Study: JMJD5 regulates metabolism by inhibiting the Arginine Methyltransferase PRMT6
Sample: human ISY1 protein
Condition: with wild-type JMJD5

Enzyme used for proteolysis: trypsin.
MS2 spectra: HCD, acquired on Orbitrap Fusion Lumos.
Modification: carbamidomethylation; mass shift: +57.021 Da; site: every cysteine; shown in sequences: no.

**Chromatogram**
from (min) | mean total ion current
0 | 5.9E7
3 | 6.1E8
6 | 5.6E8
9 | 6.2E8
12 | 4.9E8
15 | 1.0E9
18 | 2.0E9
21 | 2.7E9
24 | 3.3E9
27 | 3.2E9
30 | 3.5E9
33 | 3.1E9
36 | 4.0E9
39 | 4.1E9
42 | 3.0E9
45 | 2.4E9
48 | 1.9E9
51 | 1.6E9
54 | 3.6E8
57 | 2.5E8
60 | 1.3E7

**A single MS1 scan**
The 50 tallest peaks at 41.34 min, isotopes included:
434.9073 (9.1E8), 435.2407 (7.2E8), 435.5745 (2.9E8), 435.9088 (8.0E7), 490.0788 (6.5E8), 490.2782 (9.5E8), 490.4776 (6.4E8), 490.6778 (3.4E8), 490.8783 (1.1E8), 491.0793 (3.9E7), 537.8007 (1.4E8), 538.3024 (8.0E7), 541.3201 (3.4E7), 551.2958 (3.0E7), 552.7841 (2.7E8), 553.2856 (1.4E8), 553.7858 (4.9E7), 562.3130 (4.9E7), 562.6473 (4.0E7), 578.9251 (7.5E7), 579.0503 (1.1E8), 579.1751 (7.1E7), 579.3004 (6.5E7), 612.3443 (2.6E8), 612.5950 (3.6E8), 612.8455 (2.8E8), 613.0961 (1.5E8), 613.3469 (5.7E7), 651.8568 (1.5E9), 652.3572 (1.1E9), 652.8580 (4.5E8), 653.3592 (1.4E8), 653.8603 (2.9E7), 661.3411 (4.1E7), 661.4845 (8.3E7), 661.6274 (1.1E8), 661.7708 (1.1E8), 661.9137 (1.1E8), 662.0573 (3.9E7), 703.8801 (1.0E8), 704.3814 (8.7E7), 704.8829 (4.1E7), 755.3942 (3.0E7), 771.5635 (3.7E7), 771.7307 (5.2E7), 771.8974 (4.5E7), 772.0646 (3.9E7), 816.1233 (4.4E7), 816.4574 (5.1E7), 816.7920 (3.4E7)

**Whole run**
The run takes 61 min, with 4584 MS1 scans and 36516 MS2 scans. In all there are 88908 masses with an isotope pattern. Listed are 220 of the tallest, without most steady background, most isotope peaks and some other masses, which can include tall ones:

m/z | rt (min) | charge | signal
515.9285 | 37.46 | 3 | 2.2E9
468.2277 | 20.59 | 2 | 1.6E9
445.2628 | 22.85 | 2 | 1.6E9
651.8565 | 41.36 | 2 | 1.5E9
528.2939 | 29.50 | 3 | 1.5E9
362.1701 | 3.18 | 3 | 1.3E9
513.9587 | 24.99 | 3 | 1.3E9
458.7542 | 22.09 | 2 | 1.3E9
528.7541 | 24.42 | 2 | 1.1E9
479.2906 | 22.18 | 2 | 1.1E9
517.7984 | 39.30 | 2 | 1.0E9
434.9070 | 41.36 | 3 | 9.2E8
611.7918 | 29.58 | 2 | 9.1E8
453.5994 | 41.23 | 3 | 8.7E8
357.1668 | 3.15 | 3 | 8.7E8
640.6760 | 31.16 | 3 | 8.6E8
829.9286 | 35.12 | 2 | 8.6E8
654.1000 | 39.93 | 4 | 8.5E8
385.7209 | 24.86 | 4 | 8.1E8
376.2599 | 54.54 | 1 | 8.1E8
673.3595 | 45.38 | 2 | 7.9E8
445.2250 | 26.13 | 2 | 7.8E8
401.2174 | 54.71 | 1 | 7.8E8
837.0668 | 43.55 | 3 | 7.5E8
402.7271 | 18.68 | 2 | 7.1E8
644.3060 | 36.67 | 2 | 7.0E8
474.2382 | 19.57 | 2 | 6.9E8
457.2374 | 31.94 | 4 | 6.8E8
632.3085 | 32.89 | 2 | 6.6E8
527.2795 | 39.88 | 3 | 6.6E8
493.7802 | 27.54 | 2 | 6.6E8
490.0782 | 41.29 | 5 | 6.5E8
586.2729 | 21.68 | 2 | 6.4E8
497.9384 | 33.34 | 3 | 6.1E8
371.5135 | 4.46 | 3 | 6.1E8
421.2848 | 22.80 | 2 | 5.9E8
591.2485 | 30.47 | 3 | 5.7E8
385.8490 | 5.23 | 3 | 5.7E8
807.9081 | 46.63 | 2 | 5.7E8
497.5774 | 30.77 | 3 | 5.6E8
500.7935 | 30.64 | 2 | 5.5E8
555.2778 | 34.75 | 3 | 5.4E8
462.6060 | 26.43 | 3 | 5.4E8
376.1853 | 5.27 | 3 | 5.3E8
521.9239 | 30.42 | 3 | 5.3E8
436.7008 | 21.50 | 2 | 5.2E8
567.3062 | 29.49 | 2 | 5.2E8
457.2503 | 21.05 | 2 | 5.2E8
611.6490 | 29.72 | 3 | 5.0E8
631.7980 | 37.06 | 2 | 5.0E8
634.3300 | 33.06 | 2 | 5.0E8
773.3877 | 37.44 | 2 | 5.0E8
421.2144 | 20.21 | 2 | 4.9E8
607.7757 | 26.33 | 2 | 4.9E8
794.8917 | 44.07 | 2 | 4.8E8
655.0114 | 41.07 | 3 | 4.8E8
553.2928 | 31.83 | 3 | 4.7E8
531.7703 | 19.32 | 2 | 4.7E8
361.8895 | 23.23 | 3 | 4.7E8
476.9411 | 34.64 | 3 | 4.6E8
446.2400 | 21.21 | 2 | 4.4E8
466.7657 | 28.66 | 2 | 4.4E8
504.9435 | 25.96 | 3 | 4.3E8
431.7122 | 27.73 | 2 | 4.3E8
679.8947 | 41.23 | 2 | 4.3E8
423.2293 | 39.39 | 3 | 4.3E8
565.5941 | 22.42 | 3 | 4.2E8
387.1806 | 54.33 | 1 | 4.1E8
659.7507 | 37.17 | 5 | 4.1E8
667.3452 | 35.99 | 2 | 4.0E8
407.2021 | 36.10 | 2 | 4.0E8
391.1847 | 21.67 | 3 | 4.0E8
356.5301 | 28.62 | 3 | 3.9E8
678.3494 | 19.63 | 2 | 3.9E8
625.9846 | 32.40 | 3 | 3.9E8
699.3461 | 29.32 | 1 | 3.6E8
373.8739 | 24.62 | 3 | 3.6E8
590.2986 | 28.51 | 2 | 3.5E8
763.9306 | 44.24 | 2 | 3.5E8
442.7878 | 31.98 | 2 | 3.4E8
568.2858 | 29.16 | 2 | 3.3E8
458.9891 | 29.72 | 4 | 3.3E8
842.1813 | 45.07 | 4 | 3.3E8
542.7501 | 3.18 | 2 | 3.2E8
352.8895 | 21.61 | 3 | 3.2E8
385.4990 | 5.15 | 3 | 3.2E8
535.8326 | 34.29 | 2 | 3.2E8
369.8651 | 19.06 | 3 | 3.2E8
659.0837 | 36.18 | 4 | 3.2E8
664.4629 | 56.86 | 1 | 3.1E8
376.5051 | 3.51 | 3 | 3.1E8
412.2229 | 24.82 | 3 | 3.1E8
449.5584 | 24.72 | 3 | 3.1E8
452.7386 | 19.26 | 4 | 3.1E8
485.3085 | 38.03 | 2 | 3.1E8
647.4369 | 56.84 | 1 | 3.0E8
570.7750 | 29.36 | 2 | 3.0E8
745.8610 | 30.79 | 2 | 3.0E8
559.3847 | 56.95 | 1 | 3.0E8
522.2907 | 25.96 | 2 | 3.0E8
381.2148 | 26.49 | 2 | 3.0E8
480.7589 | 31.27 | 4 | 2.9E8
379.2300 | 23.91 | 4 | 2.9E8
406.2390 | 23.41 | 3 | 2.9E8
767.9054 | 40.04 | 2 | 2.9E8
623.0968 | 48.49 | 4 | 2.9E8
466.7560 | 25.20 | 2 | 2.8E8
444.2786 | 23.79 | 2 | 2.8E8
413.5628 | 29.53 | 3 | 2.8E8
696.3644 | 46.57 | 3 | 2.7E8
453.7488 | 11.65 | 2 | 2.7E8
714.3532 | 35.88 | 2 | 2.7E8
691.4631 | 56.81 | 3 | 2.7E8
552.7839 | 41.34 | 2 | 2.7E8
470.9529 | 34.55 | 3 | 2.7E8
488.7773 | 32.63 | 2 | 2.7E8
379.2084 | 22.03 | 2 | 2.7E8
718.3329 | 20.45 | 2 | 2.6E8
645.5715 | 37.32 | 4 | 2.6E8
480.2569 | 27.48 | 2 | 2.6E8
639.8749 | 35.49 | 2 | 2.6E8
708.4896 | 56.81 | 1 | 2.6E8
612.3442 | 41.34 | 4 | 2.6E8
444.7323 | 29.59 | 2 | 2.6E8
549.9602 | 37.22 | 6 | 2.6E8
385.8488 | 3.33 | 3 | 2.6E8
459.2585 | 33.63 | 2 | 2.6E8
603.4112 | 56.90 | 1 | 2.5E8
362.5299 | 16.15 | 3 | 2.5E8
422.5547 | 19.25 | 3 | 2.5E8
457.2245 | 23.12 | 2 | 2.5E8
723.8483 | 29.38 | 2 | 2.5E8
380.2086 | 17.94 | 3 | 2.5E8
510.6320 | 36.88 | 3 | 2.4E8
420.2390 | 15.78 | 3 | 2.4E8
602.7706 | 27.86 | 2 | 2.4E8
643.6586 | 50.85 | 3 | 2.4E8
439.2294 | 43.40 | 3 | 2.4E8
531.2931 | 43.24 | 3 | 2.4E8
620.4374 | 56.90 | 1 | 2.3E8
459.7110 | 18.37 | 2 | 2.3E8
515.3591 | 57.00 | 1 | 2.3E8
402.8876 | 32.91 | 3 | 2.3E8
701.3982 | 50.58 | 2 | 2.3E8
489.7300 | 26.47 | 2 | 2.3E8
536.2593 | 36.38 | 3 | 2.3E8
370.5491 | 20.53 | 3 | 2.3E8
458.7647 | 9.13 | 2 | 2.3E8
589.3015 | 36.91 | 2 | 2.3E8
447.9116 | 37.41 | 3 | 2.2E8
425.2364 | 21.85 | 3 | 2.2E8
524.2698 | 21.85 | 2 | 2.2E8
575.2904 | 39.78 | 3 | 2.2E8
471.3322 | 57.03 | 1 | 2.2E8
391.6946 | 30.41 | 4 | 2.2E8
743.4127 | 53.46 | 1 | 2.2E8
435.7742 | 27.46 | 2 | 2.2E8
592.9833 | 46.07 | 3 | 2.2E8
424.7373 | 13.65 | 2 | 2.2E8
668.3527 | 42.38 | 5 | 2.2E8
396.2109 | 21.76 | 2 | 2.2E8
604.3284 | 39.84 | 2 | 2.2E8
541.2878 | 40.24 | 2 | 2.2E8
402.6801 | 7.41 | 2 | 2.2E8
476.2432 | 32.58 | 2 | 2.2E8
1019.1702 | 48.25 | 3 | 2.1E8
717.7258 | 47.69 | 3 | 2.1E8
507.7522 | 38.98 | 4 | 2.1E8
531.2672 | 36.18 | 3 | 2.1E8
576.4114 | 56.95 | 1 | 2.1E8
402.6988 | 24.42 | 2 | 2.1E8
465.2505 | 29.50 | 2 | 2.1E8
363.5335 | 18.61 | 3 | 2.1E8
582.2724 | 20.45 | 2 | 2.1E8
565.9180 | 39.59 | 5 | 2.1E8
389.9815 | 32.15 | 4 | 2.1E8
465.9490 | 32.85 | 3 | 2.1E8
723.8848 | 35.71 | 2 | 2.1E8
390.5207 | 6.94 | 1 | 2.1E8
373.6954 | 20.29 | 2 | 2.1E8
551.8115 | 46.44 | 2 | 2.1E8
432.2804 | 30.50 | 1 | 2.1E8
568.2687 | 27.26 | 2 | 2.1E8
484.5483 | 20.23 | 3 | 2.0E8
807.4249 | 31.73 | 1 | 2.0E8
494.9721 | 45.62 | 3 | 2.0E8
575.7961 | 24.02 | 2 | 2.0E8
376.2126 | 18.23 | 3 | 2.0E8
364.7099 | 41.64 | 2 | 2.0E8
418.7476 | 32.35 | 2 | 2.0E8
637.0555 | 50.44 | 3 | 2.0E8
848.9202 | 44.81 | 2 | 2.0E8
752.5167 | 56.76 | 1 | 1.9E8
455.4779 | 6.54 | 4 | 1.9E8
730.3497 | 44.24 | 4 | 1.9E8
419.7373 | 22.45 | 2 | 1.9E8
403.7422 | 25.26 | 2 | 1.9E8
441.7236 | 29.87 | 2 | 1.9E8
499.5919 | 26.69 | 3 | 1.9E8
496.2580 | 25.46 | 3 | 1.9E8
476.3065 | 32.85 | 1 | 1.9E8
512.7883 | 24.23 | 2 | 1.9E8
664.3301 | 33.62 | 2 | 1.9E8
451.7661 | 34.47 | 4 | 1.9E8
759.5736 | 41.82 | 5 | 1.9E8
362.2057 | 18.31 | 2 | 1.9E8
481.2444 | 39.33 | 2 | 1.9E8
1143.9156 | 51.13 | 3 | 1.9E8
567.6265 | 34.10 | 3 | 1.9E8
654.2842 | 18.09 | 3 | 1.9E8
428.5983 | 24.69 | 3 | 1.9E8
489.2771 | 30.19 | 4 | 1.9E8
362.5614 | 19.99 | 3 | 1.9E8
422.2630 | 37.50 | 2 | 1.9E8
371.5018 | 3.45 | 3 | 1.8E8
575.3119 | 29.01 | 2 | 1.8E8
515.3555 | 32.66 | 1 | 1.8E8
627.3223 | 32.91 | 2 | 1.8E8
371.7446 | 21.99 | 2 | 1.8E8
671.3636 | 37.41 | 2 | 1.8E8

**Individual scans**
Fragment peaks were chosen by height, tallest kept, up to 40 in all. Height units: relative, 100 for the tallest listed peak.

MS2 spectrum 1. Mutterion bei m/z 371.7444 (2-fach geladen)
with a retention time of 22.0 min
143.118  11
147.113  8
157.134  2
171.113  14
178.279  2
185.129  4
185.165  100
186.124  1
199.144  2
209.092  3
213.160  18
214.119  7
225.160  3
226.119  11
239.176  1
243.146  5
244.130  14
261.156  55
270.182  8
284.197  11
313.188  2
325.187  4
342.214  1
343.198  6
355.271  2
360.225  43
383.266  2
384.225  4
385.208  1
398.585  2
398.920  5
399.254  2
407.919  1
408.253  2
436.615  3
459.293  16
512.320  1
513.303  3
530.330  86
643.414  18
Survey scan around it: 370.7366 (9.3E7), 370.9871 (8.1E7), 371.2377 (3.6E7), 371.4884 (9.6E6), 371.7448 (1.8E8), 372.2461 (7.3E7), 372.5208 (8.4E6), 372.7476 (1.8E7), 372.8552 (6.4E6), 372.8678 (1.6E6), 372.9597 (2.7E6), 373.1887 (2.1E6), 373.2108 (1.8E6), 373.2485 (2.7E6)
Peptide candidates:
#1 VIAVVNK - 99%
Fragment assignments:
AV-CO internal: 143.118
y1: 147.113
IA-CO internal: 157.134
AV internal: 171.113
IA internal: 185.129
a2: 185.165
VN-CO internal: 186.124
VV internal: 199.144
b2: 213.160
VN internal: 214.119
y2-H2O: 243.146
y2-NH3: 244.130
y2: 261.156
AVV internal: 270.182
b3: 284.197
VVN internal: 313.188
y3-H2O: 342.214
y3-NH3: 343.198
a4: 355.271
y3: 360.225
b4: 383.266
AVVN internal: 384.225
y4: 459.293
y5-NH3: 513.303
y5: 530.330
y6: 643.414

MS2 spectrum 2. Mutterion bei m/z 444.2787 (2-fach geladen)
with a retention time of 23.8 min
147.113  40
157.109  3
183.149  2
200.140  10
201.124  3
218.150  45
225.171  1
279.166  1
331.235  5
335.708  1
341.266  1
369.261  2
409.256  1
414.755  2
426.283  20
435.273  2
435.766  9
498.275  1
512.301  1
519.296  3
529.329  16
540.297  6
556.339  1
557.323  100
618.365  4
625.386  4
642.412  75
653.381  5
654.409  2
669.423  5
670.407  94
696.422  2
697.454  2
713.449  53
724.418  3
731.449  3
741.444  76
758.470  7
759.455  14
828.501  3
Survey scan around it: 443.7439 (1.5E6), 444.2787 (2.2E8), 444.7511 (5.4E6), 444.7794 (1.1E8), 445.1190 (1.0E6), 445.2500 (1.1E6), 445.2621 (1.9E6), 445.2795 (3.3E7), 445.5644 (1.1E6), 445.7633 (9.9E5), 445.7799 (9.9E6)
Peptide candidates:
#1 RIVGMIAK - 99%
Fragment assignments:
y1: 147.113
y2-H2O: 200.140
y2-NH3: 201.124
y2: 218.150
b5++: 279.166
y3: 331.235
b6++: 335.708
a3: 341.266
b3: 369.261
b4-NH3: 409.256
b4: 426.283
precursor-H2O++: 435.273
precursor-NH3++: 435.766
y5: 519.296
a5: 529.329
b5-NH3: 540.297
b5: 557.323
y6: 618.365
a6: 642.412
b6-NH3: 653.381
b6: 670.407
a7: 713.449
b7-NH3: 724.418
y7: 731.449
b7: 741.444

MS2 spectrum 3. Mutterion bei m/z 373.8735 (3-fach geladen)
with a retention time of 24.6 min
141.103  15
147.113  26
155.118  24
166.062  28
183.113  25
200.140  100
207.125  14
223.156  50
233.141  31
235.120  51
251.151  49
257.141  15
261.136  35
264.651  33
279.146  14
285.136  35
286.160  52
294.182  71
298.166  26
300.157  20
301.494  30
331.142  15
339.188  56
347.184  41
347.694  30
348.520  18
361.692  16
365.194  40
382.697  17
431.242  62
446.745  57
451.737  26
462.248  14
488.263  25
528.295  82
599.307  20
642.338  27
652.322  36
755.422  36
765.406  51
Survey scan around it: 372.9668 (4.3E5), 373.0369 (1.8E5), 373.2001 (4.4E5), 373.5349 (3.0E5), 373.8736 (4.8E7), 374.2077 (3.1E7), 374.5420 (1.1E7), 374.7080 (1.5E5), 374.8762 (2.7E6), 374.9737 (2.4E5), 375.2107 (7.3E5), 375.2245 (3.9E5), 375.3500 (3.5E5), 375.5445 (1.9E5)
Peptide candidates:
#1 NIHINPHFK - 99%
Fragment assignments:
y1: 147.113
a2: 200.140
PH-CO internal: 207.125
IH-CO internal: 223.156
PH internal: 235.120
IH internal: 251.151
HF-CO internal: 257.141
y4++: 264.651
HF internal: 285.136
y2: 294.182
y7+++: 298.166
b3-H2O: 347.184
b3: 365.194
y3: 431.242
y7++: 446.745
HINP internal: 462.248
y4: 528.295
y5: 642.338
y6: 755.422

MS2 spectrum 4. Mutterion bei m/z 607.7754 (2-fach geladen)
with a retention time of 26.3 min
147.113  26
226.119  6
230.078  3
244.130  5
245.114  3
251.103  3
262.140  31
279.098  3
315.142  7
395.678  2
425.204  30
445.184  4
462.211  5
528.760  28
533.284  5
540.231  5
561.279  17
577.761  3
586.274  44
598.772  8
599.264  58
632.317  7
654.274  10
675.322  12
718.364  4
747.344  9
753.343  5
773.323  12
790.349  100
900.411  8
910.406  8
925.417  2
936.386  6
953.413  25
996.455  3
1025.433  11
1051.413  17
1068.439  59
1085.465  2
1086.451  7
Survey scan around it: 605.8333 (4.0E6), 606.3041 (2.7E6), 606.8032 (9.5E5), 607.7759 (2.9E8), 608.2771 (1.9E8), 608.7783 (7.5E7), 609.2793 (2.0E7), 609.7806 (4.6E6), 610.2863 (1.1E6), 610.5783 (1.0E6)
Peptide candidates:
#1 (+43.01)-DRFVNDYDK - 90%
Fragment assignments:
y1: 147.113
ND internal: 230.078
y2-H2O: 244.130
y2-NH3: 245.114
DY-CO internal: 251.103
y2: 262.140
DY internal: 279.098
b2: 315.142
b6++: 395.678
y3: 425.204
b3-NH3: 445.184
b3: 462.211
y8++: 528.760
a4: 533.284
y4: 540.231
b4: 561.279
precursor-H2O++: 598.772
precursor-NH3++: 599.264
y5: 654.274
b5: 675.322
y6: 753.343
b6-NH3: 773.323
b6: 790.349
y7: 900.411
a7: 925.417
b7-NH3: 936.386
b7: 953.413
b8-NH3: 1051.413
b8: 1068.439

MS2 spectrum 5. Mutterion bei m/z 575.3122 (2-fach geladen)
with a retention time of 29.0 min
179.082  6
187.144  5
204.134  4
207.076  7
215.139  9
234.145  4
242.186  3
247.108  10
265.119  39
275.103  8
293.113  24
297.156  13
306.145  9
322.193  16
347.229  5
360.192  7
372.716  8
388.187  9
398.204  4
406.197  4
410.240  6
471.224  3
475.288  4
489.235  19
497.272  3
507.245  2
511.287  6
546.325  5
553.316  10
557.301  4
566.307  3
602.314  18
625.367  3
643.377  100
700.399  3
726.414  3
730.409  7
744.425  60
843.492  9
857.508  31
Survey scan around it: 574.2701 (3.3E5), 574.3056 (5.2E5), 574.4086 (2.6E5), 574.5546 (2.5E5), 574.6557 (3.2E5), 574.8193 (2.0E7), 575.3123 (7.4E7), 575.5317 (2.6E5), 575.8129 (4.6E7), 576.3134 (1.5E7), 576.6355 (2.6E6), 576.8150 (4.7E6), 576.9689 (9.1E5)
Peptide candidates:
#1 EYITPAQISK - 99%
Fragment assignments:
IT-CO internal: 187.144
IT internal: 215.139
y2: 234.145
a2: 265.119
b2-H2O: 275.103
b2: 293.113
PAQ internal: 297.156
y6++: 322.193
y3: 347.229
y7++: 372.716
b3-H2O: 388.187
TPAQ internal: 398.204
b3: 406.197
PAQI internal: 410.240
y4: 475.288
b4-H2O: 489.235
PAQIS internal: 497.272
b4: 507.245
y5: 546.325
precursor-H2O++: 566.307
y6-H2O: 625.367
y6: 643.377
y7-H2O: 726.414
y7: 744.425
y8: 857.508

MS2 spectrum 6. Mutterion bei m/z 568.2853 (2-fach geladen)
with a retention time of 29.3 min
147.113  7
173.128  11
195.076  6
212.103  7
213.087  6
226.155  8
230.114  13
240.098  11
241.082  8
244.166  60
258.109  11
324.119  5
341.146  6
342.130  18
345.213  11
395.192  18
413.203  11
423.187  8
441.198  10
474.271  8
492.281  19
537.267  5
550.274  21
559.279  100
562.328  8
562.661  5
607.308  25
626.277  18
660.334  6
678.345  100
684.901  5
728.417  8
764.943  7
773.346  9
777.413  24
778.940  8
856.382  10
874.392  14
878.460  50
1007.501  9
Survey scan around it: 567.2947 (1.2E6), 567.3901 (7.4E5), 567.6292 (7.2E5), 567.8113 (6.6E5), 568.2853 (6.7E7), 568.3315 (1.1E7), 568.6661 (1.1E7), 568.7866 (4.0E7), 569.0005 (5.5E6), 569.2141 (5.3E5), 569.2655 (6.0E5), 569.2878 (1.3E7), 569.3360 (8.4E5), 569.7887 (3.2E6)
Peptide candidates:
#1 QETVADFTPK - 99%
Fragment assignments:
y1: 147.113
y2-H2O: 226.155
a2: 230.114
b2-H2O: 240.098
b2-NH3: 241.082
y2: 244.166
b2: 258.109
b3-H2O: 341.146
b3-NH3: 342.130
y3: 345.213
b4-NH3: 441.198
y4-H2O: 474.271
y4: 492.281
precursor-H2O++: 559.279
y5: 607.308
b6-H2O: 626.277
y6-H2O: 660.334
y6: 678.345
b7-H2O: 773.346
y7: 777.413
b8-H2O: 874.392
y8: 878.460
y9: 1007.501

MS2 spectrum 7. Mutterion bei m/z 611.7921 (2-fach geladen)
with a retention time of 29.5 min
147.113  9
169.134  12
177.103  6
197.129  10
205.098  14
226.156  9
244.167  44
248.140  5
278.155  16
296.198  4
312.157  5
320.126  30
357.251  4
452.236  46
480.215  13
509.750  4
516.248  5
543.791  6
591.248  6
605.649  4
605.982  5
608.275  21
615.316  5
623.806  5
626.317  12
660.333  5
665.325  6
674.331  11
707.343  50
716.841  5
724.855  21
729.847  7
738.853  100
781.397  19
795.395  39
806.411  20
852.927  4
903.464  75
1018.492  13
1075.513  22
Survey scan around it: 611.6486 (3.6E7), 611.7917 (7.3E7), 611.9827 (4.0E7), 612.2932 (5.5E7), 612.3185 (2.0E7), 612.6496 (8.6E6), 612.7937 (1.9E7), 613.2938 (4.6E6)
Peptide candidates:
#1 FGDPVVQSDMK - 99%
Fragment assignments:
y1: 147.113
PV-CO internal: 169.134
a2: 177.103
PV internal: 197.129
b2: 205.098
y2: 278.155
PVV internal: 296.198
DPV internal: 312.157
b3: 320.126
y8++: 452.236
y4: 480.215
y9++: 509.750
b5: 516.248
y5-NH3: 591.248
y5: 608.275
b6: 615.316
PVVQSD internal: 626.317
y6: 707.343
y7: 806.411
y8: 903.464
y9: 1018.492
y10: 1075.513

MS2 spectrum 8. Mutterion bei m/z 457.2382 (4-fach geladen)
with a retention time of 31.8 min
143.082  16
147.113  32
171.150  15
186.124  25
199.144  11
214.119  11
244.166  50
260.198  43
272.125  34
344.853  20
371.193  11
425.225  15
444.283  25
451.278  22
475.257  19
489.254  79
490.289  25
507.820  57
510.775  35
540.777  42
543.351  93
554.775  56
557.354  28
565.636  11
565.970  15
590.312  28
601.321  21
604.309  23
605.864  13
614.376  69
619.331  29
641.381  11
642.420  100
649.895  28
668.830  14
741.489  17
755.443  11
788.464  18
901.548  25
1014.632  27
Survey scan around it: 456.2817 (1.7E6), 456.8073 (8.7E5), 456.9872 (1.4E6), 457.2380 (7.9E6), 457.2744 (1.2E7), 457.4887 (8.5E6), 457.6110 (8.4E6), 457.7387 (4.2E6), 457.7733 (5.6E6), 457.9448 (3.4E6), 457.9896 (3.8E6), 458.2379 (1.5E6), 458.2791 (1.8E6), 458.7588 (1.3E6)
Peptide candidates:
#1 MIREYRQMVETELK - 99%
Fragment assignments:
y1: 147.113
y2: 260.198
b6++: 425.225
b7++: 489.254
y4: 490.289
b8++: 554.775
y13+++: 565.636
y13+++ iso1: 565.970
y5-H2O: 601.321
b9++: 604.309
y5: 619.331
b10++: 668.830

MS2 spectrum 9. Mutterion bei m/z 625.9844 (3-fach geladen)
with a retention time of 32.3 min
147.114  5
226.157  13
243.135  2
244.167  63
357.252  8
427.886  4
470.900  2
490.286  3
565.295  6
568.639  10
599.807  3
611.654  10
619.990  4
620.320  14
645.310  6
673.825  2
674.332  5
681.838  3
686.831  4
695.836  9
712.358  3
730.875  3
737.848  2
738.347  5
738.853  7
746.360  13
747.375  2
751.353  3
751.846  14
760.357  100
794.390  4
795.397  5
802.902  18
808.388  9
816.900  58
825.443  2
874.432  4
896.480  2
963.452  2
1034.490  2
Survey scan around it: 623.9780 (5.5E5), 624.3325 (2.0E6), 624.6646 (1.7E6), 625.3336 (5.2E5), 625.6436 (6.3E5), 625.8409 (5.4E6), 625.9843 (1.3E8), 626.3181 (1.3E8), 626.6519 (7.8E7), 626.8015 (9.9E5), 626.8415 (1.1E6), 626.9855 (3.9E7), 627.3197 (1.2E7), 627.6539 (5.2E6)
Peptide candidates:
#1 (+43.01)-ERRPFLASECTELPK - 60%
Fragment assignments:
y1: 147.114
y2-H2O: 226.157
b3++: 243.135
y2: 244.167
y3: 357.252
b9++: 565.295
y14+++: 568.639
precursor-H2O+++: 619.990
precursor-NH3+++: 620.320
b10++: 645.310
b11-H2O++: 686.831
b11++: 695.836
b5-NH3: 712.358
y6: 747.375
b12-H2O++: 751.353
b12-NH3++: 751.846
b12++: 760.357
b13-NH3++: 808.388
b13++: 816.900
b6-NH3: 825.443
b7-NH3: 896.480
y8: 963.452
y9: 1034.490

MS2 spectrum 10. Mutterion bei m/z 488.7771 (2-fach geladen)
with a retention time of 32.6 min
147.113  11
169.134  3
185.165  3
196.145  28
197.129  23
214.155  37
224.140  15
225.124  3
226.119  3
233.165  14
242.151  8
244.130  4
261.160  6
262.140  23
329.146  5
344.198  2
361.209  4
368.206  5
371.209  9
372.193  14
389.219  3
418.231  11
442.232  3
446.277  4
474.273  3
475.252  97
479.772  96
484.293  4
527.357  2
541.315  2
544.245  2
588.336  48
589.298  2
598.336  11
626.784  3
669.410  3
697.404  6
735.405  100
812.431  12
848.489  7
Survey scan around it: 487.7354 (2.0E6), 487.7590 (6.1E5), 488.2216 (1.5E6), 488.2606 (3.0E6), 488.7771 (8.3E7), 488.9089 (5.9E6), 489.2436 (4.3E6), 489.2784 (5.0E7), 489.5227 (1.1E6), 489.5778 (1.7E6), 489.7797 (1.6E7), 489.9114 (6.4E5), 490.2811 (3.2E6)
Peptide candidates:
#1 QIFLGGVDK - 99%
Fragment assignments:
y1: 147.113
a2: 214.155
b2-H2O: 224.140
b2-NH3: 225.124
IF-CO internal: 233.165
b2: 242.151
y2-H2O: 244.130
IF internal: 261.160
y2: 262.140
GGVD internal: 329.146
y3: 361.209
y7++: 368.206
b3-H2O: 371.209
b3-NH3: 372.193
b3: 389.219
y4: 418.231
y5: 475.252
precursor-H2O++: 479.772
b4-H2O: 484.293
b5-H2O: 541.315
y6: 588.336
b6-H2O: 598.336
b7-H2O: 697.404
y7: 735.405
b8-H2O: 812.431
y8: 848.489

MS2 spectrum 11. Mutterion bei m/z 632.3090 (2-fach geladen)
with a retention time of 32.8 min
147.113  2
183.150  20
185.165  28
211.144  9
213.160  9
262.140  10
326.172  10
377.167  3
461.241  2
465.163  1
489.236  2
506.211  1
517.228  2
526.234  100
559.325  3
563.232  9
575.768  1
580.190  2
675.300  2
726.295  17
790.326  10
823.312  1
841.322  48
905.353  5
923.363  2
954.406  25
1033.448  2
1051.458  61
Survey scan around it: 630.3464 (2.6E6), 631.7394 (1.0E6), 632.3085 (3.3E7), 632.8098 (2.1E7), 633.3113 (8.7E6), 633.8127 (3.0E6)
Peptide candidates:
#1 LVPLDYGEDDK - 99%
Fragment assignments:
y1: 147.113
PL-CO internal: 183.150
a2: 185.165
PL internal: 211.144
b2: 213.160
y2: 262.140
PLD internal: 326.172
y3: 377.167
DYGE internal: 465.163
PLDY internal: 489.236
y4: 506.211
y9-H2O++: 517.228
y9++: 526.234
y5: 563.232
y10++: 575.768
PLDYGE internal: 675.300
y6: 726.295
y7-H2O: 823.312
y7: 841.322
y8: 954.406
y9-H2O: 1033.448
y9: 1051.458

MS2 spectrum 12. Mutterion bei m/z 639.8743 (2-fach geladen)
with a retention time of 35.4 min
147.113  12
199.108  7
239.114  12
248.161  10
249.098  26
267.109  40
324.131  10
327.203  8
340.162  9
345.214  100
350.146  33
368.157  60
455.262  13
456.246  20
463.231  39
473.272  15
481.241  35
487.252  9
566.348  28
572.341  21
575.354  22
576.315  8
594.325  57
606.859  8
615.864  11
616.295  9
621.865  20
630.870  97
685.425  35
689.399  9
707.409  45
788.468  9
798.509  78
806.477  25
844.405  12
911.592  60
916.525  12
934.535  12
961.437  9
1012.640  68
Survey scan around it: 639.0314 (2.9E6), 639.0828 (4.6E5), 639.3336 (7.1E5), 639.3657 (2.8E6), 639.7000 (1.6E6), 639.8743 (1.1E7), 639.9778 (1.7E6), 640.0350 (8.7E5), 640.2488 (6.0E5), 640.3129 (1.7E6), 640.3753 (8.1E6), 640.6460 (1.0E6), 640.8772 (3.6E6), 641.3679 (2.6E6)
Peptide candidates:
#1 (+42.01)-SHTILLVQPTK - 99%
Fragment assignments:
y1: 147.113
PT internal: 199.108
a2: 239.114
y2: 248.161
b2-H2O: 249.098
b2: 267.109
y3-H2O: 327.203
a3: 340.162
y3: 345.214
b3-H2O: 350.146
b3: 368.157
y4-H2O: 455.262
y4-NH3: 456.246
b4-H2O: 463.231
y4: 473.272
b4: 481.241
y10-H2O++: 566.348
y5: 572.341
y10++: 575.354
b5-H2O: 576.315
b5: 594.325
precursor-H2O++: 630.870
y6: 685.425
b6-H2O: 689.399
b6: 707.409
b7-H2O: 788.468
y7: 798.509
b7: 806.477
y8: 911.592
b8-H2O: 916.525
b8: 934.535
y9: 1012.640
Likely also present: GPHVDVSGPDIDIEGPEGK (3+, m/z 639.98): y5 487.252, y6 616.295, y8 844.405, b10 961.437

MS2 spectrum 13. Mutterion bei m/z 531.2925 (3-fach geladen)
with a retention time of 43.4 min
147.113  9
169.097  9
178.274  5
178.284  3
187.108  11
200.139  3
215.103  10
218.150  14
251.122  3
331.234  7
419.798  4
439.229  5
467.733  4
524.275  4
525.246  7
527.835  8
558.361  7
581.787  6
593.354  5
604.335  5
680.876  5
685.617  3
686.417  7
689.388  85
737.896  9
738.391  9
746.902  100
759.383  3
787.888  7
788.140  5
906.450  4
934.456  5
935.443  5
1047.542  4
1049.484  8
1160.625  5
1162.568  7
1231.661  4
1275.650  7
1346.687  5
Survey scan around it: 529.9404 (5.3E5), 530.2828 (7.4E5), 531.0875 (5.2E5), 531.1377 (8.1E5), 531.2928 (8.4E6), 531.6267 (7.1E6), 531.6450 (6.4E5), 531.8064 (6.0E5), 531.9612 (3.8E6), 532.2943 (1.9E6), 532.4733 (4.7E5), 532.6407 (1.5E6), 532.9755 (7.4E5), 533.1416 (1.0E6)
Peptide candidates:
#1 VDGIRMSFQNLLAK - 99%
Fragment assignments:
y1: 147.113
a2: 187.108
y2-H2O: 200.139
b2: 215.103
y2: 218.150
y3: 331.234
y5: 558.361
y10++: 604.335
y12-NH3++: 680.876
y6: 686.417
y12++: 689.388
y13-H2O++: 737.896
y13-NH3++: 738.391
y13++: 746.902
b7: 759.383
b8: 906.450

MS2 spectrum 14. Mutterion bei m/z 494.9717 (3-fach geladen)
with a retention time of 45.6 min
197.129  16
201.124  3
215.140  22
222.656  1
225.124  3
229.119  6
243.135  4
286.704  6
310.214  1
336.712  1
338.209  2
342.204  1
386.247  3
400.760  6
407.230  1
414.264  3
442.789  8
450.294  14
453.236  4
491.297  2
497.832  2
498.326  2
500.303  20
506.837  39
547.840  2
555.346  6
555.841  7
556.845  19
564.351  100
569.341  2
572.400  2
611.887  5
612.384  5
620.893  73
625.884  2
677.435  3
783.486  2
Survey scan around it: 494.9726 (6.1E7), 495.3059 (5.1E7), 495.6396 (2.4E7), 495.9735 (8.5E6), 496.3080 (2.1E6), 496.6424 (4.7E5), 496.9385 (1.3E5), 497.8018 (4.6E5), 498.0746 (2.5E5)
Peptide candidates:
#1 EIIDLVLDRIRK - 99%
Fragment assignments:
ID-CO internal: 201.124
a2: 215.140
b2-H2O: 225.124
ID internal: 229.119
b2: 243.135
y4++: 286.704
b3-H2O: 338.209
IID internal: 342.204
y6++: 400.760
y10+++: 414.264
y7++: 450.294
b4-H2O: 453.236
y8-H2O++: 497.832
y8-NH3++: 498.326
y8++: 506.837
y9-H2O++: 555.346
y9-NH3++: 555.841
y9++: 564.351
y4: 572.400
y10-H2O++: 611.887
y10-NH3++: 612.384
y10++: 620.893
y11++: 677.435
y6-NH3: 783.486

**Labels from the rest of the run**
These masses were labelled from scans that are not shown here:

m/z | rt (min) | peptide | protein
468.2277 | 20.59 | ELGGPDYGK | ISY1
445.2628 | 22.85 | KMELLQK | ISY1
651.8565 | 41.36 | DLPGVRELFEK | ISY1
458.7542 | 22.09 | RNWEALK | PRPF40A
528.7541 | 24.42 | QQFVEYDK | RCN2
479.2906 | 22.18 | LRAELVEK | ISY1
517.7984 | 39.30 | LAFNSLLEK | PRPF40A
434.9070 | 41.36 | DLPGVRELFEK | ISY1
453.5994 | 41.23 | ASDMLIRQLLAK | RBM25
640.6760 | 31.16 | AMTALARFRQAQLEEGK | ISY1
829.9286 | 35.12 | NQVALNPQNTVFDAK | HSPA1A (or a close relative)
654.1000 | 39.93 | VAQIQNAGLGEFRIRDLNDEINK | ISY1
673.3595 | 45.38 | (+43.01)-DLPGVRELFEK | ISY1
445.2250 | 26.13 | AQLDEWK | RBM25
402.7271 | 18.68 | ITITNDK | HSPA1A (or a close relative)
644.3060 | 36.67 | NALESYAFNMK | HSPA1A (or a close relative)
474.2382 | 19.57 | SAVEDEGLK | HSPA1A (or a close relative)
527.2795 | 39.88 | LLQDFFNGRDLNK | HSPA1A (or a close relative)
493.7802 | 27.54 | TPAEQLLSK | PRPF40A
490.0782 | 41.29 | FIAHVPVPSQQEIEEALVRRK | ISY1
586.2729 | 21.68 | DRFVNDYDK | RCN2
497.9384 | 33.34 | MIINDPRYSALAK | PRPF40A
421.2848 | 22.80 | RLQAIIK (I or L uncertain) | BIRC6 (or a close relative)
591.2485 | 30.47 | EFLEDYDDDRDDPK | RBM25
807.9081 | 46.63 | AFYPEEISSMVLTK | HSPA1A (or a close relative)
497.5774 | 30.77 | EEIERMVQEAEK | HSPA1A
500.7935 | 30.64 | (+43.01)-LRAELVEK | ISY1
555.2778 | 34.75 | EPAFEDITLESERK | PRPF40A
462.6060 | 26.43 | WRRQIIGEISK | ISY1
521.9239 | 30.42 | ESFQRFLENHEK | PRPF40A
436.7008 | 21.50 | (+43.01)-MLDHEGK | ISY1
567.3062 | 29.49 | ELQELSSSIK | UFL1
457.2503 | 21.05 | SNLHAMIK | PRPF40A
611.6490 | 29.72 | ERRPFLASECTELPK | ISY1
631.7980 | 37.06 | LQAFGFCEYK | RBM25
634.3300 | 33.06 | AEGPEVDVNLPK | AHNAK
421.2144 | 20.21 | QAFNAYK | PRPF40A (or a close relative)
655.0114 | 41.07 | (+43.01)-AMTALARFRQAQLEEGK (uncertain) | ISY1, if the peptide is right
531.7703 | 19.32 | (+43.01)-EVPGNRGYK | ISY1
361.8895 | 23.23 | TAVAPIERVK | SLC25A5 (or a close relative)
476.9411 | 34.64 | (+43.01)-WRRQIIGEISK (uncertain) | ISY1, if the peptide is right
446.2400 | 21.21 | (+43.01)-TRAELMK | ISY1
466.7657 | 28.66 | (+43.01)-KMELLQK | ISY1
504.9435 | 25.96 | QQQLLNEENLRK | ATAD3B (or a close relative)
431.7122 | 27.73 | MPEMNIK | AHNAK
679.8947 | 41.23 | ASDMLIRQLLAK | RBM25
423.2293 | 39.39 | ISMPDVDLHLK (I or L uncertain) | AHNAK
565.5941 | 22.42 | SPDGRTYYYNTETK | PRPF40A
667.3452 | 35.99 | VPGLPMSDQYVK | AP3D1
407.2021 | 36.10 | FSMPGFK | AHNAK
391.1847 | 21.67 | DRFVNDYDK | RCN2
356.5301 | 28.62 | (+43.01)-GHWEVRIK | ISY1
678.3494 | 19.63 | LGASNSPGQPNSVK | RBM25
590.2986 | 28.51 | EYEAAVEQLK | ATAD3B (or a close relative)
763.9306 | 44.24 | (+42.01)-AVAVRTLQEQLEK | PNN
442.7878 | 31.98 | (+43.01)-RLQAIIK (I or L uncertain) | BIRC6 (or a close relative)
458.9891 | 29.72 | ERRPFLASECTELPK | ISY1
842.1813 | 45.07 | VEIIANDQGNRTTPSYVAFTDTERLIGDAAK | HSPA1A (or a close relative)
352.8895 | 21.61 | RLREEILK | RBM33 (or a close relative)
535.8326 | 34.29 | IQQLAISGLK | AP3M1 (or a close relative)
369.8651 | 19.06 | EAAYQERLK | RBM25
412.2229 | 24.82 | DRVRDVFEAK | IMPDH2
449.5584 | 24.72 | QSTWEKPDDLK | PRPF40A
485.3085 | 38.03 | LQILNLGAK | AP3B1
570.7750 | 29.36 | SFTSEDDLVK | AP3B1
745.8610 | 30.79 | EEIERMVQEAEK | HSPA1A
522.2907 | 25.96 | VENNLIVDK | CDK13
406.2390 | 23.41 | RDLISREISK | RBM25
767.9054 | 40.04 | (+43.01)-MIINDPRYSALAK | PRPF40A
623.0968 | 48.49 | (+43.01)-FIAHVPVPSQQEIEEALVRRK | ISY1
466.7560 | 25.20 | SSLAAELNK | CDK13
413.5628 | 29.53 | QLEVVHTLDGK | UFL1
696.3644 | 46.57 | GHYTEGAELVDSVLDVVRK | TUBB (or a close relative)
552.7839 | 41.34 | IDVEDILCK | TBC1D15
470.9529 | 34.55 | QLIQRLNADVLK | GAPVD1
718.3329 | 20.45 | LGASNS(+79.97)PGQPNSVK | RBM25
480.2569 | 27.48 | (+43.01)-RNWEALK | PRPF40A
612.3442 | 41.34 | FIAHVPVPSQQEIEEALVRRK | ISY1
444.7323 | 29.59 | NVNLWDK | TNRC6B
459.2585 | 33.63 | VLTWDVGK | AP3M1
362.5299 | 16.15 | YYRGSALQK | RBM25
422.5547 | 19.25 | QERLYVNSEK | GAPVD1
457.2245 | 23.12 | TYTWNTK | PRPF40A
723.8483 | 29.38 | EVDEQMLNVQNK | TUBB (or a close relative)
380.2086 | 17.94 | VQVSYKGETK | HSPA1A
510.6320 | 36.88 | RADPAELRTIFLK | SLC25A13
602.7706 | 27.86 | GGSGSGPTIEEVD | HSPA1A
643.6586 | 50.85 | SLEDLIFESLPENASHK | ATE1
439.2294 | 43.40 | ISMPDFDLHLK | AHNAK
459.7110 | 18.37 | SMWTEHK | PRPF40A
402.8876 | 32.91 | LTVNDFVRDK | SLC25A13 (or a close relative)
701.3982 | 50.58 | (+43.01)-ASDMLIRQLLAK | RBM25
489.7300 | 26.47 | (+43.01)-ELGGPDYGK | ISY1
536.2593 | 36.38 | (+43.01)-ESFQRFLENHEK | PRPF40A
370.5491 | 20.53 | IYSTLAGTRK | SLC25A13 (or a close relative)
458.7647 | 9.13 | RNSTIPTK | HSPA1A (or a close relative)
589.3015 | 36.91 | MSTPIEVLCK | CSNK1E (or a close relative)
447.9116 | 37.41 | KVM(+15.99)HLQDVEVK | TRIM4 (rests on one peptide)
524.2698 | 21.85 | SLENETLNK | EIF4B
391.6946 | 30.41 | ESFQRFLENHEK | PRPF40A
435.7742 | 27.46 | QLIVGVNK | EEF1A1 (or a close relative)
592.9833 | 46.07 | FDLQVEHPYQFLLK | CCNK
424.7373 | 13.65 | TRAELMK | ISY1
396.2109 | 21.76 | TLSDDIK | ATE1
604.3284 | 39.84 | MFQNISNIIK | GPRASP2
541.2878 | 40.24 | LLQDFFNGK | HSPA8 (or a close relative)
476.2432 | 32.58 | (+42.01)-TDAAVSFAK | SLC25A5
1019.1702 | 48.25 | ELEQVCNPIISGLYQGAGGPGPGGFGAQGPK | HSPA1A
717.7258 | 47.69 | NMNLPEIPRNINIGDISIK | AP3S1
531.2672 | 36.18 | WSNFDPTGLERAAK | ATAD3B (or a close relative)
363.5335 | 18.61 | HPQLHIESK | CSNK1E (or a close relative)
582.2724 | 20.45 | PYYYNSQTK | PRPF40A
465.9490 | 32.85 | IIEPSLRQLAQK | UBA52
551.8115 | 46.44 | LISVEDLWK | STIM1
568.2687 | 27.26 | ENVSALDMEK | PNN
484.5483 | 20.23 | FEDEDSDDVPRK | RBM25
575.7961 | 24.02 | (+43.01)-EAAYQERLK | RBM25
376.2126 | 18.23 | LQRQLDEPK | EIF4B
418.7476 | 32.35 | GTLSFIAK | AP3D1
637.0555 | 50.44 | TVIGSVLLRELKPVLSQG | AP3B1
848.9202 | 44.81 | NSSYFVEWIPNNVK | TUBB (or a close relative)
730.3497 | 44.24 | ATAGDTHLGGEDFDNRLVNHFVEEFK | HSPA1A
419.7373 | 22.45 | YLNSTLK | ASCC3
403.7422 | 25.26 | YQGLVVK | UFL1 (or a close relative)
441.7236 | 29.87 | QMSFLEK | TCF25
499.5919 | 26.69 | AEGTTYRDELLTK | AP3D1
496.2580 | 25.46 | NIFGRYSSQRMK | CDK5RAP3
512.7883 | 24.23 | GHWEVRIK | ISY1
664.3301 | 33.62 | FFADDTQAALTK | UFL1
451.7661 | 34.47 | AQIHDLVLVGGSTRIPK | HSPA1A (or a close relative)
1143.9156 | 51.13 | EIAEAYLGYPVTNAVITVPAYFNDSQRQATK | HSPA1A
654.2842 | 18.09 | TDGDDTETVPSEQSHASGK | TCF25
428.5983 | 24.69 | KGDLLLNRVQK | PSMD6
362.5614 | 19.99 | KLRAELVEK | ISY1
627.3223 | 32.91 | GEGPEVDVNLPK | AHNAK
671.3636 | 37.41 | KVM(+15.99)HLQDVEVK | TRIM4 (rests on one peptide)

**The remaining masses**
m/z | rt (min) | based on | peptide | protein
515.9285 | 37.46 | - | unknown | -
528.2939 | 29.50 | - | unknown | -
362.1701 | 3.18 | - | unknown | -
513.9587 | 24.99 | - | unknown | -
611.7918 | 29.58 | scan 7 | FGDPVVQSDMK | HSPA1A
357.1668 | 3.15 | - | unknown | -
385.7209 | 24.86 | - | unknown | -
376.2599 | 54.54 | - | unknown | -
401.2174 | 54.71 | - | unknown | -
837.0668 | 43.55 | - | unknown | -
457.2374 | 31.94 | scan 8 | MIREYRQMVETELK | YWHAE
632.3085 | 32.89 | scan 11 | LVPLDYGEDDK | RBM25
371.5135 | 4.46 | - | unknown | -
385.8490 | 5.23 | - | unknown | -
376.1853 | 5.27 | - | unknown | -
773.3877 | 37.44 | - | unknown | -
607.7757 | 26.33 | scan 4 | (+43.01)-DRFVNDYDK | RCN2
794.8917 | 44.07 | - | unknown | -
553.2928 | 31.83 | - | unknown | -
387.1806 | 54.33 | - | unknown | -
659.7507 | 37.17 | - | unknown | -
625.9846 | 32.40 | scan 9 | (+43.01)-ERRPFLASECTELPK (uncertain) | ISY1, if the peptide is right
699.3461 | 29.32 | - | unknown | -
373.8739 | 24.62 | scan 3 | NIHINPHFK | RBM33
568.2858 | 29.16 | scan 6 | QETVADFTPK | PRPF40A
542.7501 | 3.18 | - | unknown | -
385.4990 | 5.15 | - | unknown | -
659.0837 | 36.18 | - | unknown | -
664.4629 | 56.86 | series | probably an ethoxylated polymer, in a series with steps of C2H4O | -
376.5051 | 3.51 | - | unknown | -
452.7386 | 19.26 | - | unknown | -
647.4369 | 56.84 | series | probably an ethoxylated polymer, in a series with steps of C2H4O | -
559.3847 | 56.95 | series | probably an ethoxylated polymer, in a series with steps of C2H4O | -
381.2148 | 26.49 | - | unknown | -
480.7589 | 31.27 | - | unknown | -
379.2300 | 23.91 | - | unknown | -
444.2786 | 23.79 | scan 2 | RIVGMIAK | AP3B1
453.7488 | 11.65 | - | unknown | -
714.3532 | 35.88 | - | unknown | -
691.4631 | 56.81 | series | probably an ethoxylated polymer, in a series with steps of C2H4O | -
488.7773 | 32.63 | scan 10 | QIFLGGVDK | SLC25A5 (or a close relative)
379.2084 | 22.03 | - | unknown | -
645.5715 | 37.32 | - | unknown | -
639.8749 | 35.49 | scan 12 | (+42.01)-SHTILLVQPTK | ERH
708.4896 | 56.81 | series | probably an ethoxylated polymer, in a series with steps of C2H4O | -
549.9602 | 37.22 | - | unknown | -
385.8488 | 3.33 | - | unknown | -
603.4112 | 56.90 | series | probably an ethoxylated polymer, in a series with steps of C2H4O | -
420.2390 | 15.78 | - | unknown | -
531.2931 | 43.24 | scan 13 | VDGIRMSFQNLLAK | AP3D1
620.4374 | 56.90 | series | probably an ethoxylated polymer, in a series with steps of C2H4O | -
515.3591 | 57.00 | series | probably an ethoxylated polymer, in a series with steps of C2H4O | -
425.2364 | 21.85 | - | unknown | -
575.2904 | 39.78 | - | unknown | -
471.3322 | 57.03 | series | probably an ethoxylated polymer, in a series with steps of C2H4O | -
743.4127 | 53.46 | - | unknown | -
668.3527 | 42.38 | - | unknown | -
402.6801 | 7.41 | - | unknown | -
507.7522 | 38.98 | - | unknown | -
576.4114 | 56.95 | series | probably an ethoxylated polymer, in a series with steps of C2H4O | -
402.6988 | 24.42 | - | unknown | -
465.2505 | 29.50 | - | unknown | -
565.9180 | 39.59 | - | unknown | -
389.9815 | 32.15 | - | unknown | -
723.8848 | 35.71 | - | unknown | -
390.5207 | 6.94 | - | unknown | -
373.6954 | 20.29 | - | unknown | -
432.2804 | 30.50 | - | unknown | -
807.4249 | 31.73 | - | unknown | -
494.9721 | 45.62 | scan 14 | EIIDLVLDRIRK | TUBA1A (or a close relative)
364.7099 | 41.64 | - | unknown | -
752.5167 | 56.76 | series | probably an ethoxylated polymer, in a series with steps of C2H4O | -
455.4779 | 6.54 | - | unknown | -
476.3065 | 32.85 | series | probably an ethoxylated polymer, in a series with steps of C2H4O | -
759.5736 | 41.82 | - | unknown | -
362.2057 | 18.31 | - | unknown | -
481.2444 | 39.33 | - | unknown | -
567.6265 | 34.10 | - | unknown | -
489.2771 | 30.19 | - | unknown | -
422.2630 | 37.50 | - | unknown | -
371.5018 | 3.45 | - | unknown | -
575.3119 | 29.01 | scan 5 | EYITPAQISK | UFL1
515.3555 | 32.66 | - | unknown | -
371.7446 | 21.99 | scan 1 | VIAVVNK | AFDN

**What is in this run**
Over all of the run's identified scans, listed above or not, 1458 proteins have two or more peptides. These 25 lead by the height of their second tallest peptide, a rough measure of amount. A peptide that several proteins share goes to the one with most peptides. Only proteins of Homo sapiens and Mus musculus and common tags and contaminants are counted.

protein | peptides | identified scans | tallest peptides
Pre-mRNA-splicing factor ISY1 homolog (ISY1, Q9ULR0) | 25 | 285 | 1.6E9 1.6E9 1.5E9
Pre-mRNA-processing factor 40 homolog A (PRPF40A, O75400) | 47 | 204 | 1.3E9 1.0E9 6.6E8
Heat shock 70 kDa protein 1A (HSPA1A, P0DMV8) | 41 | 291 | 9.1E8 8.6E8 7.1E8
RNA-binding protein 25 (RBM25, P49756) | 45 | 207 | 8.7E8 7.8E8 6.6E8
Reticulocalbin-2 (RCN2, Q14257) | 12 | 115 | 1.1E9 6.4E8 2.4E8
Neuroblast differentiation-associated protein AHNAK (AHNAK, Q09666) | 288 | 422 | 5.0E8 4.3E8 4.3E8
ATPase family AAA domain-containing protein 3B (ATAD3B, Q5T9A4) | 20 | 42 | 4.3E8 3.5E8 2.1E8
RNA-binding protein 33 (RBM33, Q96EV2) | 23 | 53 | 3.6E8 3.2E8 1.8E8
ADP/ATP translocase 2 (SLC25A5, P05141) | 22 | 107 | 4.7E8 3.0E8 2.7E8
AP-3 complex subunit beta-1 (AP3B1, O00203) | 39 | 102 | 3.1E8 3.0E8 2.8E8
Cyclin-dependent kinase 13 (CDK13, Q14004) | 53 | 127 | 3.0E8 2.8E8 1.6E8
E3 UFM1-protein ligase 1 (UFL1, O94874) | 30 | 69 | 5.2E8 2.8E8 2.1E8
AP-3 complex subunit mu-1 (AP3M1, Q9Y2T2) | 15 | 45 | 3.2E8 2.6E8 1.6E8
GTPase-activating protein and VPS9 domain-containing protein 1 (GAPVD1, Q14C86) | 30 | 65 | 2.7E8 2.5E8 1.4E8
Tubulin beta chain (TUBB, P07437) | 26 | 57 | 2.7E8 2.5E8 2.0E8
AP-3 complex subunit delta-1 (AP3D1, O14617) | 40 | 98 | 4.0E8 2.4E8 2.0E8
Arginyl-tRNA--protein transferase 1 (ATE1, O95260) | 26 | 65 | 4.9E8 2.4E8 2.2E8
Tubulin alpha-1A chain (TUBA1A, Q71U36) (or a close relative) | 21 | 44 | 4.1E8 2.4E8 2.0E8
Electrogenic aspartate/glutamate antiporter SLC25A13, mitochondrial (SLC25A13, Q9UJS0) | 22 | 43 | 2.4E8 2.3E8 2.3E8
Pinin (PNN, Q9H307) | 25 | 51 | 3.5E8 2.1E8 1.7E8
Casein kinase I isoform epsilon (CSNK1E, P49674) | 16 | 50 | 2.3E8 2.1E8 9.8E7
Heat shock cognate 71 kDa protein (HSPA8, P11142) | 32 | 105 | 2.2E8 2.0E8 1.7E8
Eukaryotic translation initiation factor 4B (EIF4B, P23588) | 22 | 62 | 2.2E8 2.0E8 1.8E8
Ribosome quality control complex subunit TCF25 (TCF25, Q9BQ70) | 12 | 32 | 1.9E8 1.9E8 1.0E8
Trinucleotide repeat-containing gene 6B protein (TNRC6B, Q9UPQ9) | 57 | 107 | 2.6E8 1.8E8 1.7E8